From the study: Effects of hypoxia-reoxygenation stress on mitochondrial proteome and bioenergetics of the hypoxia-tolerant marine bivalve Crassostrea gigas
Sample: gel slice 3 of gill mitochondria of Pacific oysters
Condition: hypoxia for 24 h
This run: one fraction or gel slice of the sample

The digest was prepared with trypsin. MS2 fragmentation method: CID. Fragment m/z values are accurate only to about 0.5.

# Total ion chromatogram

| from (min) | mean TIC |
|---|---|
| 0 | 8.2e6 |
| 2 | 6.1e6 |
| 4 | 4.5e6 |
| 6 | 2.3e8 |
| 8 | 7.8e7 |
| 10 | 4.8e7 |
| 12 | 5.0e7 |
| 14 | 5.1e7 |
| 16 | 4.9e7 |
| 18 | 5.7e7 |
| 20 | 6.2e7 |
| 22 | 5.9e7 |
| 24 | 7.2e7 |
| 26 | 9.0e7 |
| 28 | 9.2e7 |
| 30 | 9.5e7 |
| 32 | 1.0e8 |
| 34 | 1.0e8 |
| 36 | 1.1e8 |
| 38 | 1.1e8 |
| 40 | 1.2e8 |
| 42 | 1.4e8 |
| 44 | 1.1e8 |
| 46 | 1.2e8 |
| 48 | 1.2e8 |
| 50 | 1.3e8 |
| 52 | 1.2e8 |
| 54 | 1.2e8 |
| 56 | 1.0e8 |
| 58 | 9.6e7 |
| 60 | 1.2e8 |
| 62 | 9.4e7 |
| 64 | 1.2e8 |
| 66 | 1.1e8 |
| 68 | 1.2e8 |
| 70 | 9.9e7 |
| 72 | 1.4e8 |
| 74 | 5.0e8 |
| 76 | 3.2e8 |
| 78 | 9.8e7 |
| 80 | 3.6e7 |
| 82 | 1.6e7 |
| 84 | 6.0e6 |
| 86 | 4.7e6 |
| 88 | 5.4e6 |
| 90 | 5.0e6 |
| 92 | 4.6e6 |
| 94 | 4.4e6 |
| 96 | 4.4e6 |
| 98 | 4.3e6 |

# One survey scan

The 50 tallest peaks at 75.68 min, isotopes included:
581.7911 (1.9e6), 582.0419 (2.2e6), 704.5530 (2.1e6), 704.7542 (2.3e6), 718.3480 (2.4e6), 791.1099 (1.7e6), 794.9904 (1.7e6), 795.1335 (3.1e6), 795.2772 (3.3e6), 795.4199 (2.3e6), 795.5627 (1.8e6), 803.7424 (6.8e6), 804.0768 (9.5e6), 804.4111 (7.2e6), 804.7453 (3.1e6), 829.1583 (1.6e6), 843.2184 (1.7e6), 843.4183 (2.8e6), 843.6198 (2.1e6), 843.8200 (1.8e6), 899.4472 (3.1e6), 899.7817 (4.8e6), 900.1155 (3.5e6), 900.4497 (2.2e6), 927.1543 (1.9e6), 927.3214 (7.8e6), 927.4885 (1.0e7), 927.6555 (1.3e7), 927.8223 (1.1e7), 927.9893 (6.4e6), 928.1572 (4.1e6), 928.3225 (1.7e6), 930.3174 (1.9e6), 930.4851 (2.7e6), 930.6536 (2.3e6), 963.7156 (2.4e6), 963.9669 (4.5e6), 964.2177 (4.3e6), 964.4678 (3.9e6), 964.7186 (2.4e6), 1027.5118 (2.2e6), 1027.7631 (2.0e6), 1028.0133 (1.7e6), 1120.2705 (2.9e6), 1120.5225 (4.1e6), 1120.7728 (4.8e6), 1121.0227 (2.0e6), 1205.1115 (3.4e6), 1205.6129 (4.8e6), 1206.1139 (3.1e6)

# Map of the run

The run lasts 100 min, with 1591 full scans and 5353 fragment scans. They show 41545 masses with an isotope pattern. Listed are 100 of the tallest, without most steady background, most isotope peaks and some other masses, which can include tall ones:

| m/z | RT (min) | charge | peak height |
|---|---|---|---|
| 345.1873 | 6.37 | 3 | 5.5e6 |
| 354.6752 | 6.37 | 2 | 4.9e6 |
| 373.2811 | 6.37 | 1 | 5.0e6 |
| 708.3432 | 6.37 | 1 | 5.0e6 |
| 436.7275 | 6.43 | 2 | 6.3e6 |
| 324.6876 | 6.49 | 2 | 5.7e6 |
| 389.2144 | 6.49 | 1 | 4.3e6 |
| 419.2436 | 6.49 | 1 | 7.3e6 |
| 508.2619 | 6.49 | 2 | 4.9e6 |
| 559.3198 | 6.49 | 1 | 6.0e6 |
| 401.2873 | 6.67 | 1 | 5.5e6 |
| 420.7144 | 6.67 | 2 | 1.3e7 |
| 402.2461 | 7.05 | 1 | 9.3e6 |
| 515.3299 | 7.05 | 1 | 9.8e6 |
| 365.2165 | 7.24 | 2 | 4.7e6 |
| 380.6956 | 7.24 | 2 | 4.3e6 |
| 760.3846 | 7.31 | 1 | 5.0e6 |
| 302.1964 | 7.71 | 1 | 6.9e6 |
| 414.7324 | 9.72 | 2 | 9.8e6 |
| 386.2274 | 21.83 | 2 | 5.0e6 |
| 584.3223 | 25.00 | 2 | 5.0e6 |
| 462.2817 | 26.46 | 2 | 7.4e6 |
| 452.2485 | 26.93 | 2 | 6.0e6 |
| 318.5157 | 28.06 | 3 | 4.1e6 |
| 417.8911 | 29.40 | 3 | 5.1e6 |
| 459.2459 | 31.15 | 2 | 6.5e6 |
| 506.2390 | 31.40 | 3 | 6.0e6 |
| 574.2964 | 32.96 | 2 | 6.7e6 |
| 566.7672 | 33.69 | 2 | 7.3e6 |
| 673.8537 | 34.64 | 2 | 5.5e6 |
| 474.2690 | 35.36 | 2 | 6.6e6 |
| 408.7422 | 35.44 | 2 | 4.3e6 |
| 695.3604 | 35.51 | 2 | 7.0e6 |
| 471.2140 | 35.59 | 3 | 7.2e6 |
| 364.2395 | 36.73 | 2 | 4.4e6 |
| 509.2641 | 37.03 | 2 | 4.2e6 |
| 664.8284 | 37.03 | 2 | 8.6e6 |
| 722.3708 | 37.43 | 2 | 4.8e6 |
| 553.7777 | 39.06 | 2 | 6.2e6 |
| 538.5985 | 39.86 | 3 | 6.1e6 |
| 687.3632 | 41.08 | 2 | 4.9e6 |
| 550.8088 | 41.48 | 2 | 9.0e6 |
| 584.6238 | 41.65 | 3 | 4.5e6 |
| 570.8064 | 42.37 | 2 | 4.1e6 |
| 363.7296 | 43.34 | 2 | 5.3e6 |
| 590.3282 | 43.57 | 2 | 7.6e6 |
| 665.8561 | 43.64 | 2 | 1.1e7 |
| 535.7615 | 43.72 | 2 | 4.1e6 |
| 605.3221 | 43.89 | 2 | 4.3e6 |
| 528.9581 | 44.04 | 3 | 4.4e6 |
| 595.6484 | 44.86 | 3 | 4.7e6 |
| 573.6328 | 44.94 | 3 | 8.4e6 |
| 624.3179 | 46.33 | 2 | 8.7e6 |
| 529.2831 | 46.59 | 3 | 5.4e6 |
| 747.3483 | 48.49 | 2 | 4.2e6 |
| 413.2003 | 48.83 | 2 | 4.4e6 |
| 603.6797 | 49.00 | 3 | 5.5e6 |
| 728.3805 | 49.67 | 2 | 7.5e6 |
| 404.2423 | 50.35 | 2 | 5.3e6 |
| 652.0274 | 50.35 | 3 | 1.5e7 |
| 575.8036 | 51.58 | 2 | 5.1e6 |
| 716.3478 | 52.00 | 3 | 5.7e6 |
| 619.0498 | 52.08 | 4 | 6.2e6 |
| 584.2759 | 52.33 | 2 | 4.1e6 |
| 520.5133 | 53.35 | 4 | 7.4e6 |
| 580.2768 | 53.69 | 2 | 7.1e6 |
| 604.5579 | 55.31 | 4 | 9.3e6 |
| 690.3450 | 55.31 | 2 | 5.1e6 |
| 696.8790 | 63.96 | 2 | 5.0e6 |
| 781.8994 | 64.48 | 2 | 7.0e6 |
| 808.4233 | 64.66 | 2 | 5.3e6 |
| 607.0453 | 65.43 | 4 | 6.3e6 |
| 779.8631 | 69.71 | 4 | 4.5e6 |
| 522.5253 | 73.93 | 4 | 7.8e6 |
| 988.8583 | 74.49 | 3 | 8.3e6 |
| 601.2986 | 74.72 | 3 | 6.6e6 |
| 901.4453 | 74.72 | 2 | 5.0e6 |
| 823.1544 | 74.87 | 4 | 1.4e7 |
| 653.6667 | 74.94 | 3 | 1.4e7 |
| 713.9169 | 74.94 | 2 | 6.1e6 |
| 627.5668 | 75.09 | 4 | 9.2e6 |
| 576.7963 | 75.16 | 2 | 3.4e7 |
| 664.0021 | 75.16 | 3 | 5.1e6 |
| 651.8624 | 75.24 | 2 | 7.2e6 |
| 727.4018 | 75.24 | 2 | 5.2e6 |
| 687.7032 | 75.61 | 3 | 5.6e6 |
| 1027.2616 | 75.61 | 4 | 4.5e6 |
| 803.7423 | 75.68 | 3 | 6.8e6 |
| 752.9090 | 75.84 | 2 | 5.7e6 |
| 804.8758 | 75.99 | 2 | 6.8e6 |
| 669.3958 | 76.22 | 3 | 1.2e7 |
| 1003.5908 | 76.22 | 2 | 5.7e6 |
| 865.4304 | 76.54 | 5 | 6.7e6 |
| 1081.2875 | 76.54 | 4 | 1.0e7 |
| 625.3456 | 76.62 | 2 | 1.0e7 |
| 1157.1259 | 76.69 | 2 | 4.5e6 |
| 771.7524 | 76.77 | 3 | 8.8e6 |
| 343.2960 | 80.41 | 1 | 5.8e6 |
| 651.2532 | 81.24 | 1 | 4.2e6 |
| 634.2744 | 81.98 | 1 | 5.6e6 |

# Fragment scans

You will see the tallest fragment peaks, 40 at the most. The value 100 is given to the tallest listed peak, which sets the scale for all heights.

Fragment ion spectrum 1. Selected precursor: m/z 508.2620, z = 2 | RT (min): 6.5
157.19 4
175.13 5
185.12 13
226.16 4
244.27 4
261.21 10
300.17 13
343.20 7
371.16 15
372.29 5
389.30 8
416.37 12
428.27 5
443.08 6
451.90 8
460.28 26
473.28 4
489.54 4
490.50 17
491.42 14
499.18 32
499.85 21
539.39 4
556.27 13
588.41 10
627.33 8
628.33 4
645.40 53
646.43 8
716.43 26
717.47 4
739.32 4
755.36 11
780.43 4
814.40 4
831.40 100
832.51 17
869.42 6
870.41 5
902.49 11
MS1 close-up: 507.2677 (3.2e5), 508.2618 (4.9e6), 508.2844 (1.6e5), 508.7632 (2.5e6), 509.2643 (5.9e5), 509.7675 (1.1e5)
Best match: IADAGQAQNK, confident, 99%
Protein: Lethal(2) giant larvae protein-like protein 1 (A0A8W8IU92, Magallana gigas)
Annotation: 831.40 = y8 | 645.40 = y6 | 499.18 = p-H2O(2+) | 460.28 = y4 | 716.43 = y7 | 832.51 = y8 M+1 | 371.16 = b4 | 185.12 = b2 | 556.27 = b6 | 300.17 = b3 | 416.37 = y8(2+) | 902.49 = y9 | 755.36 = b8 | 261.21 = y2 | 588.41 = y5 | 646.43 = y6 M+1 | 627.33 = b7 | 389.30 = y3 | 451.90 = y9(2+) | 343.20 = a4 | 869.42 = b9 | 428.27 = b5 | 717.47 = y7 M+1 | 244.27 = y2-NH3 | 157.19 = a2 | 814.40 = y8-NH3 | 539.39 = b6-NH3

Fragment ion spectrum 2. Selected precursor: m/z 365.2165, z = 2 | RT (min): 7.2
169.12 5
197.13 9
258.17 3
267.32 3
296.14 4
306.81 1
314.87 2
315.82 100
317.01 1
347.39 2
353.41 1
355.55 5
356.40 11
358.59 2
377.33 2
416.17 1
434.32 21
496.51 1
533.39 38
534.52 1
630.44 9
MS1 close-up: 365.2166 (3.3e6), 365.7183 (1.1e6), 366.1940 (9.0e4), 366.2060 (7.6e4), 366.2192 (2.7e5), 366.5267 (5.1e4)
Best match: VPVGTTR, confident, 99%
Protein: ATP synthase subunit b (A0A8W8J0D1, Magallana gigas)
Annotation: 315.82 = y6(2+) | 533.39 = y5 | 434.32 = y4 | 356.40 = p-H2O(2+) | 197.13 = b2 | 630.44 = y6 | 169.12 = a2 | 296.14 = b3 | 267.32 = y5(2+) | 377.33 = y3 | 534.52 = y5 M+1

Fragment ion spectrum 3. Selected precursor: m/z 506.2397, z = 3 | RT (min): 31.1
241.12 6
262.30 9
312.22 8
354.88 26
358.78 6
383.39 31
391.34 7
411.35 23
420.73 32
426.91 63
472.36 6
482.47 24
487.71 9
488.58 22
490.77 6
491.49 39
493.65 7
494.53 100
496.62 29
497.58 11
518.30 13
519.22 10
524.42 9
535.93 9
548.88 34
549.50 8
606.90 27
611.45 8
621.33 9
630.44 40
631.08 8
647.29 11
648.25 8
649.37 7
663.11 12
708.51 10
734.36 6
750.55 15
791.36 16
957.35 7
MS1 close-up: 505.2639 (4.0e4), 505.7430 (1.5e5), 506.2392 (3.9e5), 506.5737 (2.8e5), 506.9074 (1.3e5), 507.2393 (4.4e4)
Best match: QEYDESGPSIVHR, confident, 99%
Protein: Actin (O17320, Magallana gigas)
Annotation: 426.91 = y8(2+) | 630.44 = y11(2+) | 491.49 = y9(2+) | 548.88 = y10(2+) | 420.73 = y11(3+) | 383.39 = y7(2+) | 354.88 = y6(2+) | 482.47 = y9-H2O(2+) | 411.35 = y3 | 791.36 = b7-H2O | 518.30 = b4-H2O | 663.11 = b12-H2O(2+) | 647.29 = b5-H2O | 708.51 = y6 | 524.42 = y4 | 312.22 = y2 | 611.45 = y5 | 734.36 = b6-H2O | 241.12 = b2-NH3

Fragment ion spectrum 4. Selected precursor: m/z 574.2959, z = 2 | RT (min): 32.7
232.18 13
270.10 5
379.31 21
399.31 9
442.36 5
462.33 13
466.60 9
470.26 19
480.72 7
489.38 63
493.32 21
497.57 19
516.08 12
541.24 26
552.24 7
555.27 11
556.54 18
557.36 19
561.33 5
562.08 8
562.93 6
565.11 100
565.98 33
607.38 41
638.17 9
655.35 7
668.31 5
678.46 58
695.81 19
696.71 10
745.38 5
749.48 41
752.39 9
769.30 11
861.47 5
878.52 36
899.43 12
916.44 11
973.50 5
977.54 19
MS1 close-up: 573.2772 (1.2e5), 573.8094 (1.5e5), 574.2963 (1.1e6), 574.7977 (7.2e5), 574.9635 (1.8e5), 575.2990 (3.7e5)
Best match: AVVEAANNFGR, confident, 99%
Protein: NAD(P) transhydrogenase, mitochondrial (CGI_10012611, K1QU53, Magallana gigas)
Annotation: 565.11 = p-H2O(2+) | 489.38 = y9(2+) | 678.46 = y6 | 749.48 = y7 | 607.38 = y5 | 878.52 = y8 | 541.24 = b6 | 493.32 = y4 | 379.31 = y3 | 977.54 = y9 | 470.26 = b5 | 232.18 = y2 | 899.43 = b9-NH3 | 916.44 = b9 | 399.31 = b4 | 752.39 = b8-NH3 | 655.35 = b7 | 861.47 = y8-NH3 | 973.50 = b10 | 442.36 = a5 | 270.10 = b3

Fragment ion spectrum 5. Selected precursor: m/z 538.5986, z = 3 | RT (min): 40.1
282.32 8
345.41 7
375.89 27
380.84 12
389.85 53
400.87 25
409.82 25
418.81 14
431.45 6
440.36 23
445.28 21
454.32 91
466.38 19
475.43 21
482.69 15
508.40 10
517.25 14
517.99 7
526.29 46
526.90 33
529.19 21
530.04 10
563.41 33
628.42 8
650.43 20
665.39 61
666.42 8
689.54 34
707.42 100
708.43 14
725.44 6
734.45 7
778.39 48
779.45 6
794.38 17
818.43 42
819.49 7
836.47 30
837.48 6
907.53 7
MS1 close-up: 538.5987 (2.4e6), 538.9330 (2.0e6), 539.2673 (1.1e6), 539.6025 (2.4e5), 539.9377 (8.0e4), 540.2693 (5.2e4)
Best match: YRDTEIEGSPFTAK, confident, 99%
Protein: Calponin-homology (CH) domain-containing protein (A0A8W8IQJ7, Magallana gigas)
Annotation: 707.42 = y7 | 454.32 = b7(2+) | 665.39 = b5 | 389.85 = b6(2+) | 778.39 = b6 | 526.29 = b9(2+) | 563.41 = y5 | 836.47 = y8 | 409.82 = y8-H2O(2+) | 445.28 = b7-H2O(2+) | 475.43 = y9(2+) | 650.43 = y6 | 466.38 = y4 | 482.69 = b8(2+) | 517.25 = b9-H2O(2+) | 418.81 = y8(2+) | 708.43 = y7 M+1 | 282.32 = y5(2+) | 666.42 = b5 M+1 | 345.41 = y7-H2O(2+) | 734.45 = b13(2+) | 907.53 = b7 | 779.45 = b6 M+1 | 837.48 = y8 M+1 | 725.44 = b13-H2O(2+)

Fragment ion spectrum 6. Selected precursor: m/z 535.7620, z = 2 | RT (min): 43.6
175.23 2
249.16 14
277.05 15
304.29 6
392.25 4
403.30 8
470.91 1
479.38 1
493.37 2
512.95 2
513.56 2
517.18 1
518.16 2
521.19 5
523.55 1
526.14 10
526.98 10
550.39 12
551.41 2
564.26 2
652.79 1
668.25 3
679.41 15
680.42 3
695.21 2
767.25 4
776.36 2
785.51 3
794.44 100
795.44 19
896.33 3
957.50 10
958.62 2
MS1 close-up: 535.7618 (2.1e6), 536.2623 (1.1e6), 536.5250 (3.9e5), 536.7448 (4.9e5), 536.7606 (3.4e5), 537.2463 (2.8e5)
Best match: IYDEFVER, confident, 99%
Protein: aldehyde dehydrogenase (NAD(+)) (CGI_10012671, K1QNT7, Magallana gigas)
Annotation: 794.44 = y6 | 795.44 = y6 M+1 | 679.41 = y5 | 277.05 = b2 | 249.16 = a2 | 550.39 = y4 | 957.50 = y7 | 403.30 = y3 | 304.29 = y2 | 521.19 = b4 | 392.25 = b3 | 896.33 = b7 | 680.42 = y5 M+1 | 668.25 = b5 | 493.37 = a4 | 958.62 = y7 M+1 | 175.23 = y1 | 551.41 = y4 M+1

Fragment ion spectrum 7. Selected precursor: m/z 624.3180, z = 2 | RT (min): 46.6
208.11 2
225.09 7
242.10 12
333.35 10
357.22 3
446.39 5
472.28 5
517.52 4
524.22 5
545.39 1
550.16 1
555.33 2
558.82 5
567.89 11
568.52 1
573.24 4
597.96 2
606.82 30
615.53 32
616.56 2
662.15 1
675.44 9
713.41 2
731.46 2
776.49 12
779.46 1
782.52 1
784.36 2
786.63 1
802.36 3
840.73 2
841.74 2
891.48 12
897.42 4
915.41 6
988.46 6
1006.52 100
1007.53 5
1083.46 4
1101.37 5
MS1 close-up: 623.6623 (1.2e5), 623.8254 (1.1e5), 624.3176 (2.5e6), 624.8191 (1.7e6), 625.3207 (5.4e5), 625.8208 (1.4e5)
Best match: LQDDTGTALWK, confident, 99%
Protein: CUB domain-containing protein (A0A8W8LD51, Magallana gigas)
Annotation: 1006.52 = y9 | 615.53 = p-H2O(2+) | 776.49 = y7 | 891.48 = y8 | 242.10 = b2 | 567.89 = y10(2+) | 333.35 = y2 | 675.44 = y6 | 225.09 = b2-NH3 | 988.46 = y9-H2O | 915.41 = b9 | 472.28 = b4 | 558.82 = y10-H2O(2+) | 1007.53 = y9 M+1 | 897.42 = b9-H2O | 517.52 = y4 | 1083.46 = b10-H2O | 573.24 = b5 | 357.22 = b3 | 802.36 = b8 | 555.33 = b5-H2O | 784.36 = b8-H2O

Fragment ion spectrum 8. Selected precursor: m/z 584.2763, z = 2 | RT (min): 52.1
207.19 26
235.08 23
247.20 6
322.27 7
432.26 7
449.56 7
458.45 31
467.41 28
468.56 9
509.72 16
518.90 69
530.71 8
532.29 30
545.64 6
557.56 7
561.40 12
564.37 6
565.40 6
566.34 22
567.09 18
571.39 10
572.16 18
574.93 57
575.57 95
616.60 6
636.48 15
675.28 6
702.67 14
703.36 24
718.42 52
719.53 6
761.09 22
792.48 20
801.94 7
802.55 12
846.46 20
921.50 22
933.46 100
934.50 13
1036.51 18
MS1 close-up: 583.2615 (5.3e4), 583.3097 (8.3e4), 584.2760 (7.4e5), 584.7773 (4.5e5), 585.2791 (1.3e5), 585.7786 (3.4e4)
Best match: SFSQWREDI, confident, 99%
Protein: Filamin-B (A0A8W8IRX2, Magallana gigas)
Annotation: 933.46 = y7 | 575.57 = p-H2O(2+) | 518.90 = b8(2+) | 718.42 = y5 | 458.45 = y7-H2O(2+) | 532.29 = y4 | 467.41 = y7(2+) | 207.19 = a2 | 235.08 = b2 | 921.50 = b7 | 846.46 = y6 | 792.48 = b6 | 1036.51 = b8 | 934.50 = y7 M+1 | 432.26 = b4-H2O | 322.27 = b3 | 719.53 = y5 M+1 | 247.20 = y2

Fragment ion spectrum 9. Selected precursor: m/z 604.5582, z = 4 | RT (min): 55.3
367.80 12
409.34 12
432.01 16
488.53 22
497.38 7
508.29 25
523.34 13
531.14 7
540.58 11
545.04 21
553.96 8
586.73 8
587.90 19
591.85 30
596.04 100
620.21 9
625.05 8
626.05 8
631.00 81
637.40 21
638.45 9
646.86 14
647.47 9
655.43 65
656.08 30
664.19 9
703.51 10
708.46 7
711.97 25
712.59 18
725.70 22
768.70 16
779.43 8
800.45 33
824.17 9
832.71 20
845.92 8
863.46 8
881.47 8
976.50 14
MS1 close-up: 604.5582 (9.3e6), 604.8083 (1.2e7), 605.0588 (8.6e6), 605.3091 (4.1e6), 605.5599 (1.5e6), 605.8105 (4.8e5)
Best match: QLFHPEQLITGKEDAANNYAR, confident, 99%
Protein: Tubulin alpha chain (A0A8W8MF40, Magallana gigas)
Annotation: 631.00 = y17(3+) | 655.43 = y12(2+) | 711.97 = y13(2+) | 508.29 = b4-H2O or b13(3+) | 725.70 = y19(3+) | 637.40 = y5 | 832.71 = y15(2+) | 768.70 = y14(2+) | 976.50 = b8-NH3 | 523.34 = y4 | 409.34 = y3 | 638.45 = y5 M+1 | 553.96 = b9(2+) | 779.43 = y7 | 863.46 = b7-NH3 | 708.46 = y6 | 497.38 = b8(2+)

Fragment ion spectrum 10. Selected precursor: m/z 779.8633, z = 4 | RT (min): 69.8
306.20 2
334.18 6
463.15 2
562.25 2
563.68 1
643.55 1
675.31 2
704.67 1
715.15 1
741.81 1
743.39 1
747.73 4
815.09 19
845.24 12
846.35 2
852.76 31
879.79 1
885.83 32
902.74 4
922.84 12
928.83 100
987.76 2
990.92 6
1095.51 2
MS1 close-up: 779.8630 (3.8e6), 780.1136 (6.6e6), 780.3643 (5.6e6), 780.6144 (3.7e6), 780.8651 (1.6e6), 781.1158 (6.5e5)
Best match: FWEVISDEHGIDPTGTYHGDSDLQLER, fairly confident, 90%
Protein: Tubulin beta chain (Q5NT88, Magallana gigas)
Annotation: 928.83 = y25(3+) | 885.83 = y24(3+) | 852.76 = y23(3+) | 815.09 = y22(3+) | 922.84 = y25-H2O(3+) or y25-NH3(3+) | 845.24 = y15(2+) | 334.18 = b2 | 747.73 = y20(3+) | 902.74 = y16(2+) | 463.15 = b3 | 562.25 = b4

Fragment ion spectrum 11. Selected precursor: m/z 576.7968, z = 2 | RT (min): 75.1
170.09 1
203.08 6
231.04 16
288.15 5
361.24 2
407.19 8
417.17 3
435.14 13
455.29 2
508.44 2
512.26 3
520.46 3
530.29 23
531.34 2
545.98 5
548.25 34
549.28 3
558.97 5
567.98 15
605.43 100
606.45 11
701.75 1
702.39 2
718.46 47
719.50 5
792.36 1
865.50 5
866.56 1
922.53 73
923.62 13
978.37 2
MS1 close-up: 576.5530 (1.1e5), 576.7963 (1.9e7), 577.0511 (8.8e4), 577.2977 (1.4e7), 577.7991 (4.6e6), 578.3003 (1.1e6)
Best match: TEGFLPFWR, confident, 99%
Protein: ADP/ATP translocase (CGI_10025401, K1R0Y9, Magallana gigas)
Annotation: 605.43 = y4 | 922.53 = y7 | 718.46 = y5 | 548.25 = b5 | 530.29 = b5-H2O | 231.04 = b2 | 567.98 = p-H2O(2+) | 923.62 = y7 M+1 | 435.14 = b4 | 606.45 = y4 M+1 | 407.19 = a4 | 203.08 = a2 | 719.50 = y5 M+1 | 865.50 = y6 | 288.15 = b3 | 417.17 = b4-H2O | 549.28 = b5 M+1 | 978.37 = b8 | 531.34 = b5-H2O M+1 | 361.24 = y2 | 508.44 = y3 | 866.56 = y6 M+1 | 792.36 = b7

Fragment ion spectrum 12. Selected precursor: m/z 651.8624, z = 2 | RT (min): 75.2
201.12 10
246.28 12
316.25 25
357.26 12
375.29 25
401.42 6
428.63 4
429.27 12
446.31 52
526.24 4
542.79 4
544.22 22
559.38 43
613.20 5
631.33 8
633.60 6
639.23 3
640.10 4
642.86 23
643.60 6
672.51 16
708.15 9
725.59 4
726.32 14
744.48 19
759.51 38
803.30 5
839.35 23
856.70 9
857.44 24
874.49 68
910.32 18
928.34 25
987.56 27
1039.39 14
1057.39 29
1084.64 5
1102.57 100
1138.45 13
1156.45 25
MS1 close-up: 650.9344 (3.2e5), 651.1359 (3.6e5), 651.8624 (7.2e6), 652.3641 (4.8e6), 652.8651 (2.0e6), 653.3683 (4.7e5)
Best match: SLDLDSIIAEVK, confident, 99%
Protein: Keratin, type II cytoskeletal 1 (KRT1, P04264, Homo sapiens) (or a close relative), a common contaminant
Annotation: 1102.57 = y10 | 874.49 = y8 | 446.31 = y4 | 559.38 = y5 | 759.51 = y7 | 1057.39 = b10 | 987.56 = y9 | 1156.45 = b11 | 928.34 = b9 | 316.25 = b3 | 375.29 = y3 | 857.44 = b8 | 839.35 = b8-H2O | 642.86 = p-H2O(2+) | 544.22 = b5 | 744.48 = b7 | 910.32 = b9-H2O | 672.51 = y6 | 726.32 = b7-H2O | 1039.39 = b10-H2O | 1138.45 = b11-H2O | 357.26 = y3-H2O | 246.28 = y2 | 429.27 = b4 | 201.12 = b2 | 631.33 = b6 | 401.42 = a4 | 613.20 = b6-H2O | 1084.64 = y10-H2O | 526.24 = b5-H2O | 542.79 = y10-H2O(2+)

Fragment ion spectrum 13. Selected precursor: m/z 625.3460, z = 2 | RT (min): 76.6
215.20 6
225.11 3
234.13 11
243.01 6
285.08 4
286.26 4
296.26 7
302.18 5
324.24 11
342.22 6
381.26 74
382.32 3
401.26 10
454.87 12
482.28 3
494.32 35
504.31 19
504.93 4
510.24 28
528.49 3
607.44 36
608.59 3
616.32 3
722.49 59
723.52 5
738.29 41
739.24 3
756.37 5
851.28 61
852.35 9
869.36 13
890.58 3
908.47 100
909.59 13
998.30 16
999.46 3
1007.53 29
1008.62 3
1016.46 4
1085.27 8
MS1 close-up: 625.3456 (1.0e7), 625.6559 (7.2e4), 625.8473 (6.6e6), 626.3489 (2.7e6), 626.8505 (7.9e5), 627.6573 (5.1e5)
Best match: ELVWDLIFSK, confident, 99%
Protein: Transglutaminase-like domain-containing protein (A0A8W8ILL9, Magallana gigas)
Annotation: 908.47 = y7 | 381.26 = y3 | 722.49 = y6 | 738.29 = b6-H2O | 607.44 = y5 | 494.32 = y4 | 1007.53 = y8 | 510.24 = b4-H2O | 504.31 = y8(2+) | 909.59 = y7 M+1 | 869.36 = b7 | 454.87 = y7(2+) | 324.24 = b3-H2O | 234.13 = y2 | 243.01 = b2 | 342.22 = b3 | 215.20 = a2 | 756.37 = b6 | 723.52 = y6 M+1 | 1016.46 = b8 | 225.11 = b2-H2O | 890.58 = y7-H2O | 1008.62 = y8 M+1 | 382.32 = y3 M+1 | 608.59 = y5 M+1 | 616.32 = p-H2O(2+) | 739.24 = b6-H2O M+1

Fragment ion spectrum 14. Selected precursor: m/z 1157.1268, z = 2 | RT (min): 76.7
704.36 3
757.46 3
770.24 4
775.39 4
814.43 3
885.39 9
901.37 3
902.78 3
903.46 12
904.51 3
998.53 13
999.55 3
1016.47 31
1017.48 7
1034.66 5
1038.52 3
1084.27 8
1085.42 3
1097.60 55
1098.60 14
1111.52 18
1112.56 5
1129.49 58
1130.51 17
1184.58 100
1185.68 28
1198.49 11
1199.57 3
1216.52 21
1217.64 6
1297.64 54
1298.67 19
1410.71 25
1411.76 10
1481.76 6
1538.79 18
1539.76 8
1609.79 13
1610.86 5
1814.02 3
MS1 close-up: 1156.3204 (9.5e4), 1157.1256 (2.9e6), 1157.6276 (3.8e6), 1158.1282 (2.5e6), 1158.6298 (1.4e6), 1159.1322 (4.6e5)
Best match: LDSALGFAGAIISPYYDSLLVK, fairly confident, 90%
Protein: Pyruvate carboxylase (A0A8W8HSZ2, Magallana gigas)
Annotation: 1184.58 = y10 | 1129.49 = b12 | 1097.60 = y9 | 1297.64 = y11 | 1016.47 = b11 | 1185.68 = y10 M+1 | 1410.71 = y12 | 1216.52 = b13 | 1298.67 = y11 M+1 | 1111.52 = b12-H2O | 1538.79 = y14 | 1130.51 = b12 M+1 | 1098.60 = y9 M+1 | 1609.79 = y15 | 998.53 = b11-H2O | 903.46 = b10 | 1198.49 = b13-H2O | 1411.76 = y12 M+1 | 885.39 = b10-H2O | 1539.76 = y14 M+1 | 1017.48 = b11 M+1 | 1217.64 = b13 M+1 | 1481.76 = y13 | 1610.86 = y15 M+1 | 775.39 = b8 | 1814.02 = y17 | 1199.57 = b13-H2O M+1 | 757.46 = b8-H2O | 904.51 = b10 M+1 | 704.36 = b7 | 814.43 = b9-H2O

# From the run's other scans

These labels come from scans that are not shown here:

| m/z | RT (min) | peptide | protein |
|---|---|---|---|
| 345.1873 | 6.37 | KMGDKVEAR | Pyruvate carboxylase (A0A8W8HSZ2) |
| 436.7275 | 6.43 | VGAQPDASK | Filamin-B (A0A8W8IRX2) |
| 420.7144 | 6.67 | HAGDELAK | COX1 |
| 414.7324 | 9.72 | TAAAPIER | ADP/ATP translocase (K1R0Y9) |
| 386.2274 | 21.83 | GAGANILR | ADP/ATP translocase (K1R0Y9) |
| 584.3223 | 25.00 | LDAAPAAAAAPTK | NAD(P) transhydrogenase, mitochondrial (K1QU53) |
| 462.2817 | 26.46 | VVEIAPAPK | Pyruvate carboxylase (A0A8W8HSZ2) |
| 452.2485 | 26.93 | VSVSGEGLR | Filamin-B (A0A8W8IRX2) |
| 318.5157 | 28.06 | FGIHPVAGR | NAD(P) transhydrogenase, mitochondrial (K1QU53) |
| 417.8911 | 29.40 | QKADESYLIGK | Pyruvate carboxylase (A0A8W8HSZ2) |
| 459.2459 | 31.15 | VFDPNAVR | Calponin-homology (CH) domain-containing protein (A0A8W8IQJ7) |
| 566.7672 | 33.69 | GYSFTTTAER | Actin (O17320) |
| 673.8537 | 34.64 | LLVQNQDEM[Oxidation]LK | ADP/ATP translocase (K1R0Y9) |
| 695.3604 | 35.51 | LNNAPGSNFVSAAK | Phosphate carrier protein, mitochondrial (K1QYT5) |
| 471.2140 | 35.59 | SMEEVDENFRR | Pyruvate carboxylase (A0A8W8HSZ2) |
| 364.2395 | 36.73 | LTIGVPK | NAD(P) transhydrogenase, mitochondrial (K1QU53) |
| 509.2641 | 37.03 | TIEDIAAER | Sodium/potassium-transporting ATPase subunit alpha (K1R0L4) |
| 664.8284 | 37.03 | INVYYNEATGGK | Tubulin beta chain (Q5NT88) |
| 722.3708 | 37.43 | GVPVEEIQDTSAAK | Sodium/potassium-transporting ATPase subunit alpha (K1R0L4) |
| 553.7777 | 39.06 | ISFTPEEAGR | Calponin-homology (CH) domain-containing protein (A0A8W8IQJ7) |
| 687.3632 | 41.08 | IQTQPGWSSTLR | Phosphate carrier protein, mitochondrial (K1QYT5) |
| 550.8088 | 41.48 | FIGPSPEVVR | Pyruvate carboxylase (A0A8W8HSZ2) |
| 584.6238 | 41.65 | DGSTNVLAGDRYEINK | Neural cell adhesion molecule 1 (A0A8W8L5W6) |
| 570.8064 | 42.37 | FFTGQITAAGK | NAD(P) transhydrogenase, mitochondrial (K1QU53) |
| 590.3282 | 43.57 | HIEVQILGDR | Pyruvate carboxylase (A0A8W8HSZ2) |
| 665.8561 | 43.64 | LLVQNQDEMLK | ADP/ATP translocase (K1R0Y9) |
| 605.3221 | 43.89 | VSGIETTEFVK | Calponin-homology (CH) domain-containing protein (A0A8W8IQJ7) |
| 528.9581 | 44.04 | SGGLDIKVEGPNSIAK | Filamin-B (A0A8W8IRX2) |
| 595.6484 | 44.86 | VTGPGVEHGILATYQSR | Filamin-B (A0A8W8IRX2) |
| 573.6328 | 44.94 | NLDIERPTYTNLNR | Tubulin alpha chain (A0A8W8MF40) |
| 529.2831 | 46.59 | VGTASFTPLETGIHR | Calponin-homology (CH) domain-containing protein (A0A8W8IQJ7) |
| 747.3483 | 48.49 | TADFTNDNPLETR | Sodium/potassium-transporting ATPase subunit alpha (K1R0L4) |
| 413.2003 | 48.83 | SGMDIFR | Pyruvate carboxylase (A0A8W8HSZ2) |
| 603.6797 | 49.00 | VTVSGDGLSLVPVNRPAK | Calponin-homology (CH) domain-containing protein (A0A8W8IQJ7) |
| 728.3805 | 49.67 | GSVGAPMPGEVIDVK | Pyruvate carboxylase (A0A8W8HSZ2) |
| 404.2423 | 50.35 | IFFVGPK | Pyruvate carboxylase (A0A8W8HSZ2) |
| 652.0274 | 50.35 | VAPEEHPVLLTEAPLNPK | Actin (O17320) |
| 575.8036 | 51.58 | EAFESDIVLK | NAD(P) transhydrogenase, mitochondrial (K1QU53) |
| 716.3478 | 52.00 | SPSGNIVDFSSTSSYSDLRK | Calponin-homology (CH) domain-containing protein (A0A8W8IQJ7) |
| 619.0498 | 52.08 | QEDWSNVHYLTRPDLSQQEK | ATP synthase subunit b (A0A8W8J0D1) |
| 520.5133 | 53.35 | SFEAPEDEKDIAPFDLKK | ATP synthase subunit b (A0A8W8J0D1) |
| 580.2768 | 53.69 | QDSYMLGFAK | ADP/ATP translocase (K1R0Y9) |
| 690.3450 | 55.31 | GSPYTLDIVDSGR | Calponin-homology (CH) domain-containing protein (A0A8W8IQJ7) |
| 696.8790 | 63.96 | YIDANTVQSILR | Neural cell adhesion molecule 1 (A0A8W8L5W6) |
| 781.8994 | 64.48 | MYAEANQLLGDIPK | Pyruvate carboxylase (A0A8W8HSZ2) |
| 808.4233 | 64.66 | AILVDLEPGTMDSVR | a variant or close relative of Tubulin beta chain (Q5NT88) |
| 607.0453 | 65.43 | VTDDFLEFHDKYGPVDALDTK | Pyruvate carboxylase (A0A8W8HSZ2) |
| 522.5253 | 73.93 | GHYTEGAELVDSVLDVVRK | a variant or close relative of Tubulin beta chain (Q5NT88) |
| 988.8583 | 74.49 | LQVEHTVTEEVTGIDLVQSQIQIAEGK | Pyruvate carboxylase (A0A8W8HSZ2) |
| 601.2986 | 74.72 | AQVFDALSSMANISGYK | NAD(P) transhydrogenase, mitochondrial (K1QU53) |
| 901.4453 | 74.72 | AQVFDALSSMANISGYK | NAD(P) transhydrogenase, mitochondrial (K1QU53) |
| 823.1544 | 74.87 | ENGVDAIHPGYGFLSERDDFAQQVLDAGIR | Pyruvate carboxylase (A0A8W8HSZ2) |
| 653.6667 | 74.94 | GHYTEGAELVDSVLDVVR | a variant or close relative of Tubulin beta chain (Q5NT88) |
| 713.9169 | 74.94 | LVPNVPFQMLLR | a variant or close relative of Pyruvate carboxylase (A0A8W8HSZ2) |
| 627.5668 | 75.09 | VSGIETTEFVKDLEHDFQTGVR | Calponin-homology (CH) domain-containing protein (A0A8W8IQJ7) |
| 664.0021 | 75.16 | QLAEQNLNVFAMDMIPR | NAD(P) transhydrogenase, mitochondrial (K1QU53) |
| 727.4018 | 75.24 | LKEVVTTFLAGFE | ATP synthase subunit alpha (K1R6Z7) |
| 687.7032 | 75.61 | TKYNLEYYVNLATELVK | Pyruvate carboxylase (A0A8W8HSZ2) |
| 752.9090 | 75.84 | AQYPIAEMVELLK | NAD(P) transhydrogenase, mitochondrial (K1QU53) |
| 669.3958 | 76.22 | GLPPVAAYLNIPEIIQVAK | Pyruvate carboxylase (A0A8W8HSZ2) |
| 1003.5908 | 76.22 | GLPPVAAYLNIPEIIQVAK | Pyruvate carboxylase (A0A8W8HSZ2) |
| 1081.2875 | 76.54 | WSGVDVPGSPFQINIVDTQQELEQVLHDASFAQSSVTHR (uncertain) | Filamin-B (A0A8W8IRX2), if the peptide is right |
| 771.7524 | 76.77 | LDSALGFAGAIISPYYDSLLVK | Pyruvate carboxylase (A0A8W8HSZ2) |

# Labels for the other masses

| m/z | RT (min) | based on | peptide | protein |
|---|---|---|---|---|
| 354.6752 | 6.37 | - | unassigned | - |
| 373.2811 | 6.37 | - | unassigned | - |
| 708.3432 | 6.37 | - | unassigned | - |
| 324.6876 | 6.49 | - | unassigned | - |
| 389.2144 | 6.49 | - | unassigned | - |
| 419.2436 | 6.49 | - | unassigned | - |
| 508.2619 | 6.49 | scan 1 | IADAGQAQNK | Lethal(2) giant larvae protein-like protein 1 (A0A8W8IU92) |
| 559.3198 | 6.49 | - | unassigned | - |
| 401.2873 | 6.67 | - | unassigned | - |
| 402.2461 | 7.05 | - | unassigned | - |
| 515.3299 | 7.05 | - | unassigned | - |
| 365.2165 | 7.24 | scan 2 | VPVGTTR | ATP synthase subunit b (A0A8W8J0D1) |
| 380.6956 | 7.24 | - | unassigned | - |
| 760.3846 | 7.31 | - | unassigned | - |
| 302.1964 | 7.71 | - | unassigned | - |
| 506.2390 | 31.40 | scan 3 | QEYDESGPSIVHR | Actin (O17320) |
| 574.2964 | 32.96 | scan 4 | AVVEAANNFGR | NAD(P) transhydrogenase, mitochondrial (K1QU53) |
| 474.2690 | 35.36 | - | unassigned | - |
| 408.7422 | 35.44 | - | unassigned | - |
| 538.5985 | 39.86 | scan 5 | YRDTEIEGSPFTAK | Calponin-homology (CH) domain-containing protein (A0A8W8IQJ7) |
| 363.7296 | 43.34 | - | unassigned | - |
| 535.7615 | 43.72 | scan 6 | IYDEFVER | aldehyde dehydrogenase (NAD(+)) (K1QNT7) |
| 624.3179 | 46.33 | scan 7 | LQDDTGTALWK | CUB domain-containing protein (A0A8W8LD51) |
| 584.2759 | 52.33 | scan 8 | SFSQWREDI | Filamin-B (A0A8W8IRX2) |
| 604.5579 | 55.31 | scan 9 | QLFHPEQLITGKEDAANNYAR | Tubulin alpha chain (A0A8W8MF40) |
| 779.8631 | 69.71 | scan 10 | FWEVISDEHGIDPTGTYHGDSDLQLER | Tubulin beta chain (Q5NT88) |
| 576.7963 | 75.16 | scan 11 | TEGFLPFWR | ADP/ATP translocase (K1R0Y9) |
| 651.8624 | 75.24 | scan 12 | SLDLDSIIAEVK | KRT1 of Homo sapiens (or a close relative), a contaminant |
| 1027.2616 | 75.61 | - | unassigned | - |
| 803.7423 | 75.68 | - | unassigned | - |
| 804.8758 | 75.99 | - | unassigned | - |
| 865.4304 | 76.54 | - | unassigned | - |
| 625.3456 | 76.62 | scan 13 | ELVWDLIFSK | Transglutaminase-like domain-containing protein (A0A8W8ILL9) |
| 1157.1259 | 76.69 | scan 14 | LDSALGFAGAIISPYYDSLLVK | Pyruvate carboxylase (A0A8W8HSZ2) |
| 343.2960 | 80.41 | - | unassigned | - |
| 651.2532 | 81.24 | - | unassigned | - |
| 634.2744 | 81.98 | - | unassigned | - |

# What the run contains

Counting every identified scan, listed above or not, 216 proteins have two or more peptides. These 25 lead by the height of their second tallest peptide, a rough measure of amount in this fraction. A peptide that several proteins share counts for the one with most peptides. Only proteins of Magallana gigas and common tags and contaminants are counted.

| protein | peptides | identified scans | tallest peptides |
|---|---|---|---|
| Pyruvate carboxylase (A0A8W8HSZ2, Magallana gigas) | 72 | 167 | 1.4e7 1.2e7 9.2e6 |
| ADP/ATP translocase (CGI_10025401, K1R0Y9, Magallana gigas) | 19 | 52 | 3.4e7 1.1e7 9.8e6 |
| Tubulin alpha chain (A0A8W8MF40, Magallana gigas) | 19 | 51 | 9.7e6 9.3e6 8.6e6 |
| Tubulin beta chain (Q5NT88, Magallana gigas) | 29 | 84 | 1.4e7 8.6e6 7.8e6 |
| Actin (O17320, Magallana gigas) | 22 | 59 | 1.5e7 7.3e6 6.5e6 |
| NAD(P) transhydrogenase, mitochondrial (CGI_10012611, K1QU53, Magallana gigas) | 36 | 87 | 6.7e6 6.6e6 5.7e6 |
| Calponin-homology (CH) domain-containing protein (A0A8W8IQJ7, Magallana gigas) | 34 | 60 | 9.2e6 6.5e6 6.2e6 |
| Filamin-B (A0A8W8IRX2, Magallana gigas) | 22 | 54 | 1.0e7 6.3e6 6.0e6 |
| ATP synthase subunit b (A0A8W8J0D1, Magallana gigas) | 19 | 42 | 7.4e6 6.2e6 4.7e6 |
| Phosphate carrier protein, mitochondrial (CGI_10012871, K1QYT5, Magallana gigas) | 8 | 20 | 7.0e6 4.9e6 2.3e6 |
| Neural cell adhesion molecule 1 (A0A8W8L5W6, Magallana gigas) | 38 | 82 | 5.0e6 4.5e6 3.9e6 |
| Sodium/potassium-transporting ATPase subunit alpha (CGI_10005591, K1R0L4, Magallana gigas) | 36 | 59 | 4.8e6 4.2e6 4.2e6 |
| Keratin, type II cytoskeletal 1 (KRT1, P04264, Homo sapiens), a common contaminant | 16 | 21 | 7.2e6 4.0e6 2.2e6 |
| aldehyde dehydrogenase (NAD(+)) (CGI_10012671, K1QNT7, Magallana gigas) | 23 | 37 | 4.1e6 3.5e6 3.4e6 |
| Lethal(2) giant larvae protein-like protein 1 (A0A8W8IU92, Magallana gigas) | 25 | 25 | 4.9e6 3.5e6 2.5e6 |
| Transglutaminase-like domain-containing protein (A0A8W8ILL9, Magallana gigas) | 31 | 45 | 1.0e7 3.4e6 3.3e6 |
| ATP synthase subunit beta (A0A8W8M9U1, Magallana gigas) | 17 | 30 | 3.2e6 2.9e6 2.8e6 |
| Integrin beta (A0A8W8ML54, Magallana gigas) | 7 | 10 | 3.0e6 2.9e6 1.8e6 |
| NAD-dependent epimerase/dehydratase domain-containing protein (A0A8W8IFN0, Magallana gigas) | 9 | 13 | 3.3e6 2.8e6 1.4e6 |
| Integrin alpha second immunoglobulin-like domain-containing protein (A0A8W8M8W7, Magallana gigas) | 20 | 26 | 3.9e6 2.5e6 2.5e6 |
| Cytochrome c oxidase subunit 1 (COX1, A0A0G2R554, Magallana gigas) | 3 | 4 | 1.3e7 2.5e6 2.3e6 |
| Golgi apparatus protein 1 (A0A8W8K097, Magallana gigas) | 15 | 23 | 3.4e6 2.4e6 1.4e6 |
| CARD domain-containing protein (A0A8W8LDB1, Magallana gigas) | 14 | 17 | 3.6e6 2.4e6 2.3e6 |
| Succinate dehydrogenase [ubiquinone] flavoprotein subunit, mitochondrial (A0A8W8N2K5, Magallana gigas) | 15 | 17 | 3.3e6 2.2e6 1.8e6 |
| Aspartyl/asparaginy/proline hydroxylase domain-containing protein (A0A8W8NGA4, Magallana gigas) | 11 | 12 | 2.5e6 2.2e6 8.4e5 |